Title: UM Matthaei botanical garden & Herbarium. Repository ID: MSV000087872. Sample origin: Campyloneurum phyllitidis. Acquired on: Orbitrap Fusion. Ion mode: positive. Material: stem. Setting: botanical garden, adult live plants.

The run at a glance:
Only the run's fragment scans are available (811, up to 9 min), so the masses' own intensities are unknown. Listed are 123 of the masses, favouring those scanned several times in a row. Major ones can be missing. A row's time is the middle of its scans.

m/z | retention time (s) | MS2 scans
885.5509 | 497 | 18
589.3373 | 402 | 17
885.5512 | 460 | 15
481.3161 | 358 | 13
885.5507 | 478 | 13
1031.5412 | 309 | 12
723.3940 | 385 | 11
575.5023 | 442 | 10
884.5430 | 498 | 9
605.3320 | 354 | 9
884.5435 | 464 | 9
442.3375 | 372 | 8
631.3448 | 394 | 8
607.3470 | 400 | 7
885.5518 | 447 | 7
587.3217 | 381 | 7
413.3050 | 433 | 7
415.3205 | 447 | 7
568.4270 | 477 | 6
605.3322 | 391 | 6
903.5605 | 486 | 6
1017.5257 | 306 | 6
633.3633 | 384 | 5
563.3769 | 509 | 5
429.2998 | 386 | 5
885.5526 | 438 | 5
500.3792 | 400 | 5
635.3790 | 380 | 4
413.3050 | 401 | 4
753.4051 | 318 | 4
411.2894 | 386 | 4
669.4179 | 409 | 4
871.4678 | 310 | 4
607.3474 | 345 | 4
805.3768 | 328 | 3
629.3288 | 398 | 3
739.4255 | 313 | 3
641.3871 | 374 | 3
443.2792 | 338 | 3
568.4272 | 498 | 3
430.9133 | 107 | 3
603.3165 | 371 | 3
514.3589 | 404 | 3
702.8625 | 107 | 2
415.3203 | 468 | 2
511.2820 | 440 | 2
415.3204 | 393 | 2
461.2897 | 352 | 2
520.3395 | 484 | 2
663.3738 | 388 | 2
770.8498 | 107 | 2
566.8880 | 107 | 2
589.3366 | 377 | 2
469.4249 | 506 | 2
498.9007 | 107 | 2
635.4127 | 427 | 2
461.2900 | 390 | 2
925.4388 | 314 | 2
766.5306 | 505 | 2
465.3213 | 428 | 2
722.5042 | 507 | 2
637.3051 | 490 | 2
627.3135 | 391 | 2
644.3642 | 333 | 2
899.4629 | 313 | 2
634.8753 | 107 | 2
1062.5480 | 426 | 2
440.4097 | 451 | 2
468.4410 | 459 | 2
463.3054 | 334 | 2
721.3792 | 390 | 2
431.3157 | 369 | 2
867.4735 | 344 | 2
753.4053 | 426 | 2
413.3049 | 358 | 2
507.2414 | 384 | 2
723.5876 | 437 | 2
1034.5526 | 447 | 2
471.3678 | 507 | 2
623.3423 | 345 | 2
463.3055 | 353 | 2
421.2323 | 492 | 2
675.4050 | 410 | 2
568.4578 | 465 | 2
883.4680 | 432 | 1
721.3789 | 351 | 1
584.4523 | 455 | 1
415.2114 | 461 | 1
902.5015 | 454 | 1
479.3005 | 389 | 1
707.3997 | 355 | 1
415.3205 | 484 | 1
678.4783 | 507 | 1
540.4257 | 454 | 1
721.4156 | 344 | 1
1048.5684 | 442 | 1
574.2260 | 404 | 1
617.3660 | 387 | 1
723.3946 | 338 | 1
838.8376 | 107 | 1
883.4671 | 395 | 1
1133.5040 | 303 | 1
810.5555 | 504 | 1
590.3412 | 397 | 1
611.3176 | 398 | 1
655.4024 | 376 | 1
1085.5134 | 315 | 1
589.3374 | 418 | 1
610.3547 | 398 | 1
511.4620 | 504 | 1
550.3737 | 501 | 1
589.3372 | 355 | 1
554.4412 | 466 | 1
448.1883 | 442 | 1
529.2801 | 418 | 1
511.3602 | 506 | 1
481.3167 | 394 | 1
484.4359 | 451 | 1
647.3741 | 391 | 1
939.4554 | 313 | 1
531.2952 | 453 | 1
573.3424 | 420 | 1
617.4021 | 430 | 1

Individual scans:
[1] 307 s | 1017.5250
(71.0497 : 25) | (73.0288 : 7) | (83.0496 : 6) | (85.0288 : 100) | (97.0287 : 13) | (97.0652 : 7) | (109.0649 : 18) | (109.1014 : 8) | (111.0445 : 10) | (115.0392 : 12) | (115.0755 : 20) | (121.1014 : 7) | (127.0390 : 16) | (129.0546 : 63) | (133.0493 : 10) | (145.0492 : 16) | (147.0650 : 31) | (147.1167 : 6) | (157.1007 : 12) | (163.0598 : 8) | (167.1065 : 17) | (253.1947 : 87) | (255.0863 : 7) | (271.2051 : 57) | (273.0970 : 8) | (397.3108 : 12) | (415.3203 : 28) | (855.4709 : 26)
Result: [M+H-H2O]+ of C50H82O22; a weak lead is coreajaponins A, CC(CCC1(O)OC2CC3C4CC=C5CC(OC6OC(CO)C(OC7OCC(O)C(O)C7O)C(O)C6OC6OC(C)C(O)C(O)C6O)CCC5(C)C4CCC3(C)C2C1C)COC1OC(CO)C(O)C(O)C1O or something close to it. Estimated probability 0.52.
Peak formulas, by exact mass:
m/z 71.0497 C4H7O+
m/z 73.0288 C3H5O2+
m/z 83.0496 C5H7O+
m/z 85.0288 C4H5O2+
m/z 97.0287 C5H5O2+
m/z 97.0652 C6H9O+
m/z 109.0649 C7H9O+
m/z 109.1014 C8H13+
m/z 111.0445 C6H7O2+
m/z 115.0392 C5H7O3+
m/z 115.0755 C6H11O2+
m/z 121.1014 C9H13+
m/z 127.0390 C6H7O3+
m/z 129.0546 C6H9O3+
m/z 133.0493 C5H9O4+
m/z 145.0492 C6H9O4+
m/z 147.0650 C6H11O4+
m/z 147.1167 C11H15+
m/z 157.1007 C12H13+
m/z 163.0598 C6H11O5+
m/z 167.1065 C10H15O2+
m/z 253.1947 C19H25+
m/z 255.0863 C12H15O6+
m/z 271.2051 C19H27O+
m/z 273.0970 C12H17O7+
m/z 397.3108 C27H41O2+
m/z 415.3203 C27H43O3+
m/z 855.4709 C44H71O16+ loss of C6H10O5

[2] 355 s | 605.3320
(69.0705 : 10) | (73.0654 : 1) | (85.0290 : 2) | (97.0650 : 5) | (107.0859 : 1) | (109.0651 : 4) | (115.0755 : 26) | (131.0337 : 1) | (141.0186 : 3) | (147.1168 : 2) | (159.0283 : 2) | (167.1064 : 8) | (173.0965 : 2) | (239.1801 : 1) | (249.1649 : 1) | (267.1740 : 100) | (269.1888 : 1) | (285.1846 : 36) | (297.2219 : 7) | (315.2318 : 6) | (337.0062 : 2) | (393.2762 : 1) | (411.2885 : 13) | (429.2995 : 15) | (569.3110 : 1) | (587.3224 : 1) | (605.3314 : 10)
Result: Ion C33H49O10+, likely [M+H]+ of C33H48O10; structure open. Estimated probability 0.87. Class: Steroids and steroid derivatives.
Peak formulas, by exact mass:
m/z 69.0705 C5H9+
m/z 97.0650 C6H9O+
m/z 109.0651 C7H9O+
m/z 115.0755 C6H11O2+
m/z 167.1064 C10H15O2+
m/z 267.1740 C19H23O+
m/z 285.1846 C19H25O2+
m/z 297.2219 C21H29O+
m/z 315.2318 C21H31O2+
m/z 411.2885 C27H39O3+ loss of C6H10O7
m/z 429.2995 C27H41O4+ loss of C6H8O6
m/z 605.3314 precursor

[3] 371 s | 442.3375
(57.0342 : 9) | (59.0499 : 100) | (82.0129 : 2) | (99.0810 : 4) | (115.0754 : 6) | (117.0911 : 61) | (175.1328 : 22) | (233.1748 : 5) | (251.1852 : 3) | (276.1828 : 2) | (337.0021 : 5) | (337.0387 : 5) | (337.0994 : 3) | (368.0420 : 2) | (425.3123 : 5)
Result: [M+NH4]+ of C21H44O8, probably PPG (7), CC(O)COC(C)COC(C)COC(C)COC(C)COC(C)COC(C)CO. Estimated probability 0.86. Class: Organooxygen compounds.
Structure candidates for C21H44O8 [M+NH4]+, most likely first:
PPG (7), CC(O)COC(C)COC(C)COC(C)COC(C)COC(C)COC(C)CO, p=0.86
CC(O)COCC(C)OCC(C)OCC(C)OCC(C)OCC(C)OCC(C)O, p=0.03
other, p=0.11
Peak formulas, by exact mass:
m/z 57.0342 C3H5O+
m/z 59.0499 C3H7O+
m/z 99.0810 C6H11O+
m/z 115.0754 C6H11O2+
m/z 117.0911 C6H13O2+
m/z 175.1328 C9H19O3+
m/z 233.1748 C12H25O4+
m/z 425.3123 C21H45O8+ loss of NH3

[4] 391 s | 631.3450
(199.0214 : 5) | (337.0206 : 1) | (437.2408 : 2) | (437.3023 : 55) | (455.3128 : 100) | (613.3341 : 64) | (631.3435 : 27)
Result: Ion C33H52NaO10+, likely [M+Na]+ of C33H52O10; structure open. Estimated probability 0.96.
Peak formulas, by exact mass:
m/z 199.0214 C6H8NaO6+
m/z 437.3023 C27H42NaO3+ loss of C6H10O7
m/z 455.3128 C27H44NaO4+ loss of C6H8O6
m/z 613.3341 C33H50NaO9+ loss of H2O
m/z 631.3435 precursor

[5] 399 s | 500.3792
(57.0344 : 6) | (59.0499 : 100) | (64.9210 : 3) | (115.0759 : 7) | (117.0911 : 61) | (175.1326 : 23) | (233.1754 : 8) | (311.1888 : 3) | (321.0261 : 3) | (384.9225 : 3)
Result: [M+NH4]+ of C24H50O9, probably PPG (8), CC(O)COC(C)COC(C)COC(C)COC(C)COC(C)COC(C)COC(C)CO. Estimated probability 0.72. Class: Organooxygen compounds.
Structure candidates for C24H50O9 [M+NH4]+, most likely first:
PPG (8), CC(O)COC(C)COC(C)COC(C)COC(C)COC(C)COC(C)COC(C)CO, p=0.72
CC(O)COC(C)COC(C)COC(C)COCC(C)OCC(C)OCC(C)OCC(C)O, p=0.06
other, p=0.22
Peak formulas, by exact mass:
m/z 57.0344 C3H5O+
m/z 59.0499 C3H7O+
m/z 115.0759 C6H11O2+
m/z 117.0911 C6H13O2+
m/z 175.1326 C9H19O3+
m/z 233.1754 C12H25O4+

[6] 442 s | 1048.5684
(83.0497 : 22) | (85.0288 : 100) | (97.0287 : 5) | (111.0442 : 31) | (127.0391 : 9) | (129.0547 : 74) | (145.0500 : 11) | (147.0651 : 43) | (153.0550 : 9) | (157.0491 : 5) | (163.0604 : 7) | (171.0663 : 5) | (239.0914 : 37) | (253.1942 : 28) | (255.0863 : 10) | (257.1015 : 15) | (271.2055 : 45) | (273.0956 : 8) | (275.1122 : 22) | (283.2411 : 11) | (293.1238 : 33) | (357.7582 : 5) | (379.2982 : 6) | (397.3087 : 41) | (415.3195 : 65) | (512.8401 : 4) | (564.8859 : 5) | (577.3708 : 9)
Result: Likely Pseudoprotodioscin, CC1=C(CCC(C)COC2OC(CO)C(O)C(O)C2O)OC2CC3C4CC=C5CC(OC6OC(CO)C(OC7OC(C)C(O)C(O)C7O)C(O)C6OC6OC(C)C(O)C(O)C6O)CCC5(C)C4CCC3(C)C12 or a close isomer (C51H82O21, [M+NH4]+). Estimated probability 0.87.
Structure candidates for C51H82O21 [M+NH4]+, most likely first:
Pseudoprotodioscin, CC1=C(CCC(C)COC2OC(CO)C(O)C(O)C2O)OC2CC3C4CC=C5CC(OC6OC(CO)C(OC7OC(C)C(O)C(O)C7O)C(O)C6OC6OC(C)C(O)C(O)C6O)CCC5(C)C4CCC3(C)C12, p=0.09
CC1=C(CCC(C)COC2OC(CO)C(O)C(O)C2O)OC2CC3C4CC=C5CC(OC6OC(CO)C(O)C(OC7OC(C)C(O)C(O)C7O)C6OC6OC(C)C(O)C(O)C6O)CCC5(C)C4CCC3(C)C12, p=0.06
CC1=C(CCC(C)COC2C(O)OC(CO)C(O)C2O)OC2CC3C4CC=C5CC(OC6OC(CO)C(OC7OC(C)C(O)C(O)C7O)C(O)C6OC6OC(C)C(O)C(O)C6O)CCC5(C)C4CCC3(C)C12, p=0.05
other, p=0.80
Peak formulas, by exact mass:
m/z 83.0497 C5H7O+
m/z 85.0288 C4H5O2+
m/z 97.0287 C5H5O2+
m/z 111.0442 C6H7O2+
m/z 127.0391 C6H7O3+
m/z 129.0547 C6H9O3+
m/z 145.0500 C6H9O4+
m/z 147.0651 C6H11O4+
m/z 153.0550 C8H9O3+
m/z 157.0491 C7H9O4+
m/z 163.0604 C6H11O5+
m/z 171.0663 C8H11O4+
m/z 239.0914 C12H15O5+
m/z 253.1942 C19H25+
m/z 255.0863 C12H15O6+
m/z 257.1015 C12H17O6+
m/z 271.2055 C19H27O+
m/z 275.1122 C12H19O7+
m/z 283.2411 C21H31+
m/z 293.1238 C12H21O8+
m/z 379.2982 C27H39O+
m/z 397.3087 C27H41O2+
m/z 415.3195 C27H43O3+

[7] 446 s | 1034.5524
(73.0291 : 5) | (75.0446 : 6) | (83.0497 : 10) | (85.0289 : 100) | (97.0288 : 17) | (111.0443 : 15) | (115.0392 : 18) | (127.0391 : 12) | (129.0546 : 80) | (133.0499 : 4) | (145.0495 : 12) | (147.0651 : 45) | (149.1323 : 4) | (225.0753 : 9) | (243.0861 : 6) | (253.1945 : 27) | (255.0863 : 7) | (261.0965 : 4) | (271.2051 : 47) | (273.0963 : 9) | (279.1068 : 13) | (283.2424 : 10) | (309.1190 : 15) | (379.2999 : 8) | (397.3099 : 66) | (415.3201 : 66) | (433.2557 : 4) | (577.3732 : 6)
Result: [M+NH4]+ of C50H80O21; a weak lead is Balanitin 7, CC1CCC2(OC1)OC1CC3C4CC=C5CC(OC6OC(CO)C(OC7OC(CO)C(O)C(OC8OCC(O)C(O)C8O)C7O)C(O)C6OC6OC(C)C(O)C(O)C6O)CCC5(C)C4CCC3(C)C1C2C or something close to it. Estimated probability 0.52.
Peak formulas, by exact mass:
m/z 73.0291 C3H5O2+
m/z 75.0446 C3H7O2+
m/z 83.0497 C5H7O+
m/z 85.0289 C4H5O2+
m/z 97.0288 C5H5O2+
m/z 111.0443 C6H7O2+
m/z 115.0392 C5H7O3+
m/z 127.0391 C6H7O3+
m/z 129.0546 C6H9O3+
m/z 145.0495 C6H9O4+
m/z 147.0651 C6H11O4+
m/z 149.1323 C11H17+
m/z 225.0753 C11H13O5+
m/z 243.0861 C11H15O6+
m/z 253.1945 C19H25+
m/z 255.0863 C12H15O6+
m/z 271.2051 C19H27O+
m/z 273.0963 C12H17O7+
m/z 279.1068 C11H19O8+
m/z 283.2424 C21H31+
m/z 309.1190 C12H21O9+
m/z 379.2999 C27H39O+
m/z 397.3099 C27H41O2+
m/z 415.3201 C27H43O3+
m/z 577.3732 C33H53O8+

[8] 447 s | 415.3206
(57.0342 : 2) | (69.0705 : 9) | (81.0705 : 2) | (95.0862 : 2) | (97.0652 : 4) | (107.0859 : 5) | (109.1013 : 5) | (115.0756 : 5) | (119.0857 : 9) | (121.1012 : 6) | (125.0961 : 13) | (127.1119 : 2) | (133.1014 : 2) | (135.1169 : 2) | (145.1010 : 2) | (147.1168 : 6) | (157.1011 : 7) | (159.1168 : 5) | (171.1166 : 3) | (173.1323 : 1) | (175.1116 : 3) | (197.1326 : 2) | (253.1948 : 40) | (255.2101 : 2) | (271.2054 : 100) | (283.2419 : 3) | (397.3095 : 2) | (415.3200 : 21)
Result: Putatively diosgenin (C27H42O3, [M+H]+): CC1CCC2(OC1)OC1CC3C4CC=C5CC(O)CCC5(C)C4CCC3(C)C1C2C.
Peak formulas, by exact mass:
m/z 107.0859 C8H11+
m/z 109.1013 C8H13+
m/z 115.0756 C6H11O2+
m/z 119.0857 C9H11+
m/z 121.1012 C9H13+
m/z 125.0961 C8H13O+
m/z 133.1014 C10H13+
m/z 135.1169 C10H15+
m/z 145.1010 C11H13+
m/z 147.1168 C11H15+
m/z 157.1011 C12H13+
m/z 159.1168 C12H15+
m/z 171.1166 C13H15+
m/z 173.1323 C13H17+
m/z 175.1116 C12H15O+
m/z 197.1326 C15H17+
m/z 253.1948 C19H25+ loss of C8H18O3
m/z 271.2054 C19H27O+ loss of C8H16O2
m/z 283.2419 C21H31+ loss of C6H12O3
m/z 415.3200 precursor

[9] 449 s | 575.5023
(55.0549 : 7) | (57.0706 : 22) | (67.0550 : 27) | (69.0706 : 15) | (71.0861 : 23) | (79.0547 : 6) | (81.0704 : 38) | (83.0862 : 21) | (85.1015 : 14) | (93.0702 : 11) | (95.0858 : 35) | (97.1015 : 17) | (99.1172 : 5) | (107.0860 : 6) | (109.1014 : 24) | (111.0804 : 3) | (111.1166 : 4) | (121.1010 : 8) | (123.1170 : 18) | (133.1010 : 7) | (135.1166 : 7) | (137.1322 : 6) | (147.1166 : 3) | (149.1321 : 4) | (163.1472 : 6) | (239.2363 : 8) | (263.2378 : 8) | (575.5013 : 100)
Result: Ion C37H67O4+, likely [M+H-H2O]+ of C37H68O5; structure open. Estimated probability 0.95. Class: Glycerolipids.
Peak formulas, by exact mass:
m/z 55.0549 C4H7+
m/z 57.0706 C4H9+
m/z 67.0550 C5H7+
m/z 69.0706 C5H9+
m/z 71.0861 C5H11+
m/z 79.0547 C6H7+
m/z 81.0704 C6H9+
m/z 83.0862 C6H11+
m/z 85.1015 C6H13+
m/z 93.0702 C7H9+
m/z 95.0858 C7H11+
m/z 97.1015 C7H13+
m/z 99.1172 C7H15+
m/z 107.0860 C8H11+
m/z 109.1014 C8H13+
m/z 111.0804 C7H11O+
m/z 111.1166 C8H15+
m/z 121.1010 C9H13+
m/z 123.1170 C9H15+
m/z 133.1010 C10H13+
m/z 135.1166 C10H15+
m/z 137.1322 C10H17+
m/z 147.1166 C11H15+
m/z 149.1321 C11H17+
m/z 239.2363 C16H31O+
m/z 263.2378 C18H31O+
m/z 575.5013 precursor

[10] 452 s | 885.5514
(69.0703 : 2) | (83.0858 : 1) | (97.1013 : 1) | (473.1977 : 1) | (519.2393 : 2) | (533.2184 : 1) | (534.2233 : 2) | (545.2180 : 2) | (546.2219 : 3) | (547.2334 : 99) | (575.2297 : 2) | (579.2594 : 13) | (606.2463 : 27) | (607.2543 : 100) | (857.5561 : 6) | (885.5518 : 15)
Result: [M+H]+ of C55H72N4O6; a weak lead is Pheophytin-b, C=Cc1c(C)c2cc3nc(c4c5[nH]c(cc6nc(cc1[nH]2)C(C=O)=C6CC)c(C)c5C(=O)C4C(=O)OC)C(CCC(=O)OCC=C(C)CCCC(C)CCCC(C)CCCC(C)C)C3C or something close to it. Estimated probability 0.67.
Peak formulas, by exact mass:
m/z 547.2334 C33H31N4O4+
m/z 579.2594 C34H35N4O5+
m/z 606.2463 C35H34N4O6+•
m/z 607.2543 C35H35N4O6+
m/z 857.5561 C54H73N4O5+ loss of CO
m/z 885.5518 precursor

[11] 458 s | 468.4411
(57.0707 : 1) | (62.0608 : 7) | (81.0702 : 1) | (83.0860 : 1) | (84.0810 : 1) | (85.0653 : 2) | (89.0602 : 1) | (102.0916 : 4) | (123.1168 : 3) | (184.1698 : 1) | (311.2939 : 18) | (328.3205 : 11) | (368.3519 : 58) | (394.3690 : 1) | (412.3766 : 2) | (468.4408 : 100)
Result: Likely CCCCCCCCCCCCCCCCCC(=O)OCCN1C(C)(C)CC(O)CC1(C)C or a close isomer (C29H57NO3, [M+H]+). Estimated probability 0.72.
Peak formulas, by exact mass:
m/z 62.0608 C2H8NO+
m/z 85.0653 C5H9O+
m/z 102.0916 C5H12NO+
m/z 123.1168 C9H15+
m/z 311.2939 C20H39O2+ loss of C9H19NO
m/z 328.3205 C20H42NO2+ loss of C9H16O
m/z 368.3519 C23H46NO2+ loss of C6H12O
m/z 468.4408 precursor

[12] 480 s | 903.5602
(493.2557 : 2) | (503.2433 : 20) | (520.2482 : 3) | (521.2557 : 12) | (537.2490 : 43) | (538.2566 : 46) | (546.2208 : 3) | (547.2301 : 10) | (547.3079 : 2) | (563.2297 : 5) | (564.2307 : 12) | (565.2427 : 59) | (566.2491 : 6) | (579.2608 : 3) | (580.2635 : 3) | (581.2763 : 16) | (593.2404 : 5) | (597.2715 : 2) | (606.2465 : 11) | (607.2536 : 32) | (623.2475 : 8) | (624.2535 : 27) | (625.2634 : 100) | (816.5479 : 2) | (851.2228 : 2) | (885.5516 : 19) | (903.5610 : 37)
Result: [M+H]+ of C55H74N4O7; a weak lead is C=Cc1c(C)c2cc3nc(c4c5nc(cc6[nH]c(cc1[nH]2)c(C)c6CC)C(C)=C5C(=O)OC4(O)C(=O)OC)C(CCC(=O)OCC=C(C)CCCC(C)CCCC(C)CCCC(C)C)C3C or something close to it. Estimated probability 0.62.
Peak formulas, by exact mass:
m/z 537.2490 C32H33N4O4+
m/z 563.2297 C33H31N4O5+
m/z 565.2427 C33H33N4O5+
m/z 581.2763 C34H37N4O5+
m/z 593.2404 C34H33N4O6+
m/z 606.2465 C37H36NO7+
m/z 607.2536 C35H35N4O6+
m/z 623.2475 C35H35N4O7+
m/z 625.2634 C35H37N4O7+
m/z 885.5516 C55H73N4O6+ loss of H2O
m/z 903.5610 precursor

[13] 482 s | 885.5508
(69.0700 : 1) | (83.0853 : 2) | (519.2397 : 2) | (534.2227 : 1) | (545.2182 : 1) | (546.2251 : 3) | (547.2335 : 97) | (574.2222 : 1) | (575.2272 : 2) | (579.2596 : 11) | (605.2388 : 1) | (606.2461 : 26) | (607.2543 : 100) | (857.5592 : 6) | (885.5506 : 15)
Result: [M+H]+ of C55H72N4O6; a weak lead is Pheophytin-b, C=Cc1c(C)c2cc3nc(c4c5[nH]c(cc6nc(cc1[nH]2)C(C=O)=C6CC)c(C)c5C(=O)C4C(=O)OC)C(CCC(=O)OCC=C(C)CCCC(C)CCCC(C)CCCC(C)C)C3C or something close to it. Estimated probability 0.67.
Peak formulas, by exact mass:
m/z 547.2335 C33H31N4O4+
m/z 579.2596 C34H35N4O5+
m/z 606.2461 C35H34N4O6+•
m/z 607.2543 C35H35N4O6+
m/z 857.5592 C54H73N4O5+ loss of CO
m/z 885.5506 precursor

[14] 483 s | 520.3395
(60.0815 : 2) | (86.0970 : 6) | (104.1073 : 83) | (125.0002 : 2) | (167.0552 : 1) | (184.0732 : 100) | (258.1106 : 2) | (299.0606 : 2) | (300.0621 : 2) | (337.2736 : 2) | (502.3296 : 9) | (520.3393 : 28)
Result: lysophosphatidylcholine; LPC 18:2; C26H50NO7P; [M+H]+.
Peak formulas, by exact mass:
m/z 86.0970 C5H12N+
m/z 104.1073 C5H14NO+
m/z 184.0732 C5H15NO4P+
m/z 502.3296 C26H49NO6P+ loss of H2O
m/z 520.3393 precursor

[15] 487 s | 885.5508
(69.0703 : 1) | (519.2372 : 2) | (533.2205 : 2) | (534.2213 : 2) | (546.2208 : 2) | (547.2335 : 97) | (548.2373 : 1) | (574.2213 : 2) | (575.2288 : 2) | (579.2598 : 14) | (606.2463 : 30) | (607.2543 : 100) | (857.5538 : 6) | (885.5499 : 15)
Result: [M+H]+ of C55H72N4O6; a weak lead is Pheophytin-b, C=Cc1c(C)c2cc3nc(c4c5[nH]c(cc6nc(cc1[nH]2)C(C=O)=C6CC)c(C)c5C(=O)C4C(=O)OC)C(CCC(=O)OCC=C(C)CCCC(C)CCCC(C)CCCC(C)C)C3C or something close to it. Estimated probability 0.67.
Peak formulas, by exact mass:
m/z 547.2335 C33H31N4O4+
m/z 579.2598 C34H35N4O5+
m/z 606.2463 C35H34N4O6+•
m/z 607.2543 C35H35N4O6+
m/z 885.5499 precursor

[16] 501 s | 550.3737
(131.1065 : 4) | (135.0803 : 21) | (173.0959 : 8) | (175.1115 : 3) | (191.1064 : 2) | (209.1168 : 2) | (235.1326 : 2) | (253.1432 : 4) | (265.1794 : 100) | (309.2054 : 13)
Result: Tentatively CCCCOCCOCC(O)COc1ccc(C(C)(C)c2ccc(OCC(O)COCCCC)cc2)cc1 (C31H48O7, [M+NH4]+). Estimated probability 0.65. Class: Benzene and substituted derivatives.
Structure candidates for C31H48O7 [M+NH4]+, most likely first:
CCCCOCCOCC(O)COc1ccc(C(C)(C)c2ccc(OCC(O)COCCCC)cc2)cc1, p=0.65
CC(C)COCCOCC(O)COc1ccc(C(C)(C)c2ccc(OCC(O)COCC(C)C)cc2)cc1 (in silico), p=0.03
other, p=0.32
Peak formulas, by exact mass:
m/z 135.0803 C9H11O+
m/z 173.0959 C12H13O+
m/z 265.1794 C16H25O3+
m/z 309.2054 C18H29O4+

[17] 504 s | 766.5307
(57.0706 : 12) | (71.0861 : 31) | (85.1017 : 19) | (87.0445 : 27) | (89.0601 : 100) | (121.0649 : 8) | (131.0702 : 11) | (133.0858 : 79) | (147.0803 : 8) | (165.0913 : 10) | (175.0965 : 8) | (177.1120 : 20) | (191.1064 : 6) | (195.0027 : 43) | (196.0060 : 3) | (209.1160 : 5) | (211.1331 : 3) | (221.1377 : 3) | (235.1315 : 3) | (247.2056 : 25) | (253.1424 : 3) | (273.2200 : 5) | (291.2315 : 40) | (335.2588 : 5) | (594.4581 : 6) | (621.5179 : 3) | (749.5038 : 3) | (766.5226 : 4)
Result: [M+NH4]+ of C39H72O13; a weak lead is CCCCCCCCCc1ccc(OCCOCCOCCOCCOCCOCCOCCOCCOCCOCCOCCOCCO)cc1 or something close to it. Estimated probability 0.52.
Structure candidates for C39H72O13 [M+NH4]+, most likely first:
CCCCCCCCCc1ccc(OCCOCCOCCOCCOCCOCCOCCOCCOCCOCCOCCOCCO)cc1, p=0.33
CCCCCCC(C)(C)c1ccc(OCCOCCOCCOCCOCCOCCOCCOCCOCCOCCOCCOCCO)cc1, p=0.04
other, p=0.63
Peak formulas, by exact mass:
m/z 57.0706 C4H9+
m/z 71.0861 C5H11+
m/z 85.1017 C6H13+
m/z 87.0445 C4H7O2+
m/z 89.0601 C4H9O2+
m/z 121.0649 C8H9O+
m/z 131.0702 C6H11O3+
m/z 133.0858 C6H13O3+
m/z 147.0803 C10H11O+
m/z 165.0913 C10H13O2+
m/z 175.0965 C8H15O4+
m/z 177.1120 C8H17O4+
m/z 191.1064 C12H15O2+
m/z 247.2056 C17H27O+
m/z 291.2315 C19H31O2+
m/z 335.2588 C21H35O3+
m/z 594.4581 C31H64NO9+ loss of C8H12O4

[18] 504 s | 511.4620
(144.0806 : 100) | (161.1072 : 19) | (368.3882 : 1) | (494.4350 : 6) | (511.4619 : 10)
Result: Likely tryptamine-C24:0, CCCCCCCCCCCCCCCCCCCCCCCC(=O)NCCc1c[nH]c2ccccc12 or a close isomer (C34H58N2O, [M+H]+). Estimated probability 0.86.
Structure candidates for C34H58N2O [M+H]+, most likely first:
tryptamine-C24:0, CCCCCCCCCCCCCCCCCCCCCCCC(=O)NCCc1c[nH]c2ccccc12, p=0.37
other, p=0.63
Peak formulas, by exact mass:
m/z 144.0806 C10H10N+
m/z 161.1072 C10H13N2+
m/z 494.4350 C34H56NO+ loss of NH3
m/z 511.4619 precursor

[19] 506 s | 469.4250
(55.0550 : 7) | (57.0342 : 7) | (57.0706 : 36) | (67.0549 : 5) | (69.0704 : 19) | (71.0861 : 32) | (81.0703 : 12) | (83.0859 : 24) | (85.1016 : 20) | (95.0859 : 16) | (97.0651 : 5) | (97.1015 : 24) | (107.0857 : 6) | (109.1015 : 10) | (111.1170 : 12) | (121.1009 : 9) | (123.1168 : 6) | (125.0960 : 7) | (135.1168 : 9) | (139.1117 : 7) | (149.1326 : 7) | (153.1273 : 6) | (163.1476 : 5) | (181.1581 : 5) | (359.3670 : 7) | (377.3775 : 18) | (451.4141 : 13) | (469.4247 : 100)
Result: Likely the lipid MG 26:1 (C29H56O4, [M+H]+). Estimated probability 0.83.
Peak formulas, by exact mass:
m/z 55.0550 C4H7+
m/z 57.0342 C3H5O+
m/z 57.0706 C4H9+
m/z 67.0549 C5H7+
m/z 69.0704 C5H9+
m/z 71.0861 C5H11+
m/z 81.0703 C6H9+
m/z 83.0859 C6H11+
m/z 85.1016 C6H13+
m/z 95.0859 C7H11+
m/z 97.0651 C6H9O+
m/z 97.1015 C7H13+
m/z 107.0857 C8H11+
m/z 109.1015 C8H13+
m/z 111.1170 C8H15+
m/z 121.1009 C9H13+
m/z 123.1168 C9H15+
m/z 125.0960 C8H13O+
m/z 135.1168 C10H15+
m/z 139.1117 C9H15O+
m/z 149.1326 C11H17+
m/z 153.1273 C10H17O+
m/z 163.1476 C12H19+
m/z 181.1581 C12H21O+
m/z 359.3670 C26H47+
m/z 377.3775 C26H49O+ loss of C3H8O3
m/z 451.4141 C29H55O3+ loss of H2O
m/z 469.4247 precursor

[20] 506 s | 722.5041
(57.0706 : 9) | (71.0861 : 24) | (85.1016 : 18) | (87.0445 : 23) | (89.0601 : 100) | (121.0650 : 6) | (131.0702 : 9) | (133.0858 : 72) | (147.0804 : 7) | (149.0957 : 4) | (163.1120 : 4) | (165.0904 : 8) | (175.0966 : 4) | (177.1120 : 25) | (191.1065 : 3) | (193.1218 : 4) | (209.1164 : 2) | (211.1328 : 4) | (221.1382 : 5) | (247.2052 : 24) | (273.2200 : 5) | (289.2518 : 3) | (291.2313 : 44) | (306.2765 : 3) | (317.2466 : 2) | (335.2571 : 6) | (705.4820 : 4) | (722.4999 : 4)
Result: [M+NH4]+ of C37H68O12; a weak lead is CCCCCCCCCc1ccc(OCCOCCOCCOCCOCCOCCOCCOCCOCCOCCOCCO)cc1 or something close to it. Estimated probability 0.53.
Structure candidates for C37H68O12 [M+NH4]+, most likely first:
CCCCCCCCCc1ccc(OCCOCCOCCOCCOCCOCCOCCOCCOCCOCCOCCO)cc1, p=0.37
CCCCCCC(C)(C)c1ccc(OCCOCCOCCOCCOCCOCCOCCOCCOCCOCCOCCO)cc1, p=0.11
CCC(C)CCC(CC)c1ccc(OCCOCCOCCOCCOCCOCCOCCOCCOCCOCCOCCO)cc1, p=0.06
other, p=0.46
Peak formulas, by exact mass:
m/z 57.0706 C4H9+
m/z 71.0861 C5H11+
m/z 85.1016 C6H13+
m/z 87.0445 C4H7O2+
m/z 89.0601 C4H9O2+
m/z 121.0650 C8H9O+
m/z 131.0702 C6H11O3+
m/z 133.0858 C6H13O3+
m/z 147.0804 C10H11O+
m/z 165.0904 C10H13O2+
m/z 175.0966 C8H15O4+
m/z 177.1120 C8H17O4+
m/z 211.1328 C12H19O3+
m/z 221.1382 C10H21O5+
m/z 247.2052 C17H27O+
m/z 291.2313 C19H31O2+
m/z 335.2571 C21H35O3+
m/z 705.4820 C37H69O12+ loss of NH3
m/z 722.4999 precursor

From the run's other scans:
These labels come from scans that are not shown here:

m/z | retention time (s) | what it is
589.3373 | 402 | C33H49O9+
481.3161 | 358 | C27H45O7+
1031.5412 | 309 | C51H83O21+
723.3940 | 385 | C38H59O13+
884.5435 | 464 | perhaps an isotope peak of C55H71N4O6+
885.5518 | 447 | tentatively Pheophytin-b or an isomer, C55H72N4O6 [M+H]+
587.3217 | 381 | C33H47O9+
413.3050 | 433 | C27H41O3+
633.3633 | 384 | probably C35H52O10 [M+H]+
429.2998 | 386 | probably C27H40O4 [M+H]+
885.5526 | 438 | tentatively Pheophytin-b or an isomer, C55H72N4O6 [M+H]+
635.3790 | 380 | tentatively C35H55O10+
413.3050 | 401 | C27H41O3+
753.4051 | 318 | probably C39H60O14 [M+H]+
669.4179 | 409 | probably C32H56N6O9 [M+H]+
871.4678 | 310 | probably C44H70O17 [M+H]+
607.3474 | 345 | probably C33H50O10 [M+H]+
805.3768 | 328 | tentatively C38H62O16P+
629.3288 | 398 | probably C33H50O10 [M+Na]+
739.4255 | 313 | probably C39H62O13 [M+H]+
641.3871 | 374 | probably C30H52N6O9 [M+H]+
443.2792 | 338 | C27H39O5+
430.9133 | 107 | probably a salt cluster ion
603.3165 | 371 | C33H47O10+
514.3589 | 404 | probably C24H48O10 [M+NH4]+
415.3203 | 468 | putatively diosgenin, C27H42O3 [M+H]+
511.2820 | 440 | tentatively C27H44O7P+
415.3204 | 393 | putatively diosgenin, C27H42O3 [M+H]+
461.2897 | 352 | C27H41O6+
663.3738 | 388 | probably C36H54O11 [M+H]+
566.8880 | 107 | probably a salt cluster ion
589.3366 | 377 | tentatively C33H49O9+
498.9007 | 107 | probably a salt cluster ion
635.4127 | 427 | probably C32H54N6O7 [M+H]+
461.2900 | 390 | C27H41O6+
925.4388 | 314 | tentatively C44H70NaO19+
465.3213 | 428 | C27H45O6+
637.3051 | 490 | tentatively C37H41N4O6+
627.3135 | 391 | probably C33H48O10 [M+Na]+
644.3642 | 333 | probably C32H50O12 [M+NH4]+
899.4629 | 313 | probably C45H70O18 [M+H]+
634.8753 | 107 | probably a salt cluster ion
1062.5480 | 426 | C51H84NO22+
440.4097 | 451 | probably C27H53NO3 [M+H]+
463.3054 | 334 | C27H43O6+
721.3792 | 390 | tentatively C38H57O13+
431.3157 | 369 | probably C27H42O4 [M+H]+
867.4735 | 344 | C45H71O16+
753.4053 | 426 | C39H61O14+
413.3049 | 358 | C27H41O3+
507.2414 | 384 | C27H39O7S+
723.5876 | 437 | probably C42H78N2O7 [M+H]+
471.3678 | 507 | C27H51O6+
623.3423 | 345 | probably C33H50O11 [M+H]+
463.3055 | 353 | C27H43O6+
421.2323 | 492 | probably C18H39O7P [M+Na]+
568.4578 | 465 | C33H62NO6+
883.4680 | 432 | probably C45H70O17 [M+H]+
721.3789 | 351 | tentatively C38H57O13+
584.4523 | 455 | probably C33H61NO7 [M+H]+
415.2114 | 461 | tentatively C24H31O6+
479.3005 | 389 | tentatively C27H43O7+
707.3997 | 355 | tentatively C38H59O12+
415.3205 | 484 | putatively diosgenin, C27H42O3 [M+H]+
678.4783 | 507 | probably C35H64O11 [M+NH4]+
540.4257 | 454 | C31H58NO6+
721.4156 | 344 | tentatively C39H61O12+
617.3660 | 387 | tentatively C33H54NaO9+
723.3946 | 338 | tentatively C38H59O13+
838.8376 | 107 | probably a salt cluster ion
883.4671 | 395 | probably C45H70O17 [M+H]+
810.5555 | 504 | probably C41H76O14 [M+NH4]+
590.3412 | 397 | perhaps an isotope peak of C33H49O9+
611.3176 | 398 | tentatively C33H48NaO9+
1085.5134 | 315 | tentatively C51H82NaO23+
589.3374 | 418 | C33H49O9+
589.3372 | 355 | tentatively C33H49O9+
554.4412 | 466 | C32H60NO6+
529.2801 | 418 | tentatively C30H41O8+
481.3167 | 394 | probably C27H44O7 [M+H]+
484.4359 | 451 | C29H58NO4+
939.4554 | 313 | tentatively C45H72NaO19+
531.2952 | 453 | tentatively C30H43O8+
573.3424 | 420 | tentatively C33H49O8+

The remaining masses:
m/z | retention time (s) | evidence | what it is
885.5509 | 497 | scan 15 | tentatively Pheophytin-b or an isomer, C55H72N4O6 [M+H]+
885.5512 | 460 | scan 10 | tentatively Pheophytin-b or an isomer, C55H72N4O6 [M+H]+
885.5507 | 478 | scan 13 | tentatively Pheophytin-b or an isomer, C55H72N4O6 [M+H]+
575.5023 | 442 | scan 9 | probably C37H68O5 [M+H-H2O]+
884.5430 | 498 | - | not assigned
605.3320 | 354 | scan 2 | probably C33H48O10 [M+H]+
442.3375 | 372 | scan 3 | likely PPG (7), C21H44O8 [M+NH4]+, usually a lab contaminant
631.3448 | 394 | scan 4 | probably C33H52O10 [M+Na]+
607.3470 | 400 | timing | probably [M+H]+ of the molecule that gives 629.3288 (C33H50O10)
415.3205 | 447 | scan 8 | putatively diosgenin, C27H42O3 [M+H]+
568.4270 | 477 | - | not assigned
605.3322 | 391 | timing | probably [M+H]+ of the molecule that gives 627.3135 (C33H48O10)
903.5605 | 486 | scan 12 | tentatively C=Cc1c(C)c2cc3nc(c4c5nc(cc6[nH]c(cc1[nH]2)c(C)c6CC)C(C)=C5C(=O)OC4(O)C(=O)OC)C(CCC(=O)OCC=C(C)CCCC(C)CCCC(C)CCCC(C)C)C3C or an isomer, C55H74N4O7 [M+H]+
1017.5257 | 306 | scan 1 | tentatively coreajaponins A or an isomer, C50H82O22 [M+H-H2O]+
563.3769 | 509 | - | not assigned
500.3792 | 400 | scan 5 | likely PPG (8), C24H50O9 [M+NH4]+, usually a lab contaminant
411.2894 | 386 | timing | probably [M+H-H2O]+ of the molecule that gives 429.2998 (C27H40O4)
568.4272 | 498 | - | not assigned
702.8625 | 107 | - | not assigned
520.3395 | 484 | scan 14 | LPC 18:2, C26H50NO7P [M+H]+
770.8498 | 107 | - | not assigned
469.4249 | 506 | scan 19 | likely MG 26:1, C29H56O4 [M+H]+
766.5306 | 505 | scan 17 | tentatively CCCCCCCCCc1ccc(OCCOCCOCCOCCOCCOCCOCCOCCOCCOCCOCCOCCO)cc1 or an isomer, C39H72O13 [M+NH4]+, usually a lab contaminant
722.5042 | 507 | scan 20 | tentatively CCCCCCCCCc1ccc(OCCOCCOCCOCCOCCOCCOCCOCCOCCOCCOCCO)cc1 or an isomer, C37H68O12 [M+NH4]+, usually a lab contaminant
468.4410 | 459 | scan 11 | likely CCCCCCCCCCCCCCCCCC(=O)OCCN1C(C)(C)CC(O)CC1(C)C or an isomer, C29H57NO3 [M+H]+, usually a lab contaminant
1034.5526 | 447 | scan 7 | tentatively Balanitin 7 or an isomer, C50H80O21 [M+NH4]+
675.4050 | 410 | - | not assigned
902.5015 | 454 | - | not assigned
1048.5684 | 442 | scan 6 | likely Pseudoprotodioscin or an isomer, C51H82O21 [M+NH4]+
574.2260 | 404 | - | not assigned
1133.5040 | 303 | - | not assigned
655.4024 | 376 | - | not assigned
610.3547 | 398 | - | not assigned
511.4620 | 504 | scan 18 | likely tryptamine-C24:0 or an isomer, C34H58N2O [M+H]+
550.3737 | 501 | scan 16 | tentatively CCCCOCCOCC(O)COc1ccc(C(C)(C)c2ccc(OCC(O)COCCCC)cc2)cc1, C31H48O7 [M+NH4]+, usually a lab contaminant
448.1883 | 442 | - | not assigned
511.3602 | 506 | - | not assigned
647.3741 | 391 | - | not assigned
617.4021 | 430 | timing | probably [M+H-H2O]+ of the molecule that gives 635.4127 (C32H54N6O7)

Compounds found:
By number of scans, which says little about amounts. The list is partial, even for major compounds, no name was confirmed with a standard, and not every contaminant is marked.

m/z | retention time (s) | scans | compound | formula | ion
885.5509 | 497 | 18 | tentatively Pheophytin-b or an isomer | C55H72N4O6 | [M+H]+
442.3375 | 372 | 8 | likely PPG (7), usually a lab contaminant | C21H44O8 | [M+NH4]+
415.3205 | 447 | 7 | putatively diosgenin | C27H42O3 | [M+H]+
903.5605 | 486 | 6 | tentatively C=Cc1c(C)c2cc3nc(c4c5nc(cc6[nH]c(cc1[nH]2)c(C)c6CC)C(C)=C5C(=O)OC4(O)C(=O)OC)C(CCC(=O)OCC=C(C)CCCC(C)CCCC(C)CCCC(C)C)C3C or an isomer | C55H74N4O7 | [M+H]+
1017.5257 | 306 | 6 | tentatively coreajaponins A or an isomer | C50H82O22 | [M+H-H2O]+
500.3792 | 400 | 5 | likely PPG (8), usually a lab contaminant | C24H50O9 | [M+NH4]+
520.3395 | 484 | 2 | LPC 18:2 | C26H50NO7P | [M+H]+
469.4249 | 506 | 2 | likely MG 26:1 | C29H56O4 | [M+H]+
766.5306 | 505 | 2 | tentatively CCCCCCCCCc1ccc(OCCOCCOCCOCCOCCOCCOCCOCCOCCOCCOCCOCCO)cc1 or an isomer, usually a lab contaminant | C39H72O13 | [M+NH4]+
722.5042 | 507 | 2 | tentatively CCCCCCCCCc1ccc(OCCOCCOCCOCCOCCOCCOCCOCCOCCOCCOCCO)cc1 or an isomer, usually a lab contaminant | C37H68O12 | [M+NH4]+
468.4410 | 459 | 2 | likely CCCCCCCCCCCCCCCCCC(=O)OCCN1C(C)(C)CC(O)CC1(C)C or an isomer, usually a lab contaminant | C29H57NO3 | [M+H]+
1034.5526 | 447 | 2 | tentatively Balanitin 7 or an isomer | C50H80O21 | [M+NH4]+
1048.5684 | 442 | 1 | likely Pseudoprotodioscin or an isomer | C51H82O21 | [M+NH4]+
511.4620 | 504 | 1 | likely tryptamine-C24:0 or an isomer | C34H58N2O | [M+H]+
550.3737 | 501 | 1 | tentatively CCCCOCCOCC(O)COc1ccc(C(C)(C)c2ccc(OCC(O)COCCCC)cc2)cc1, usually a lab contaminant | C31H48O7 | [M+NH4]+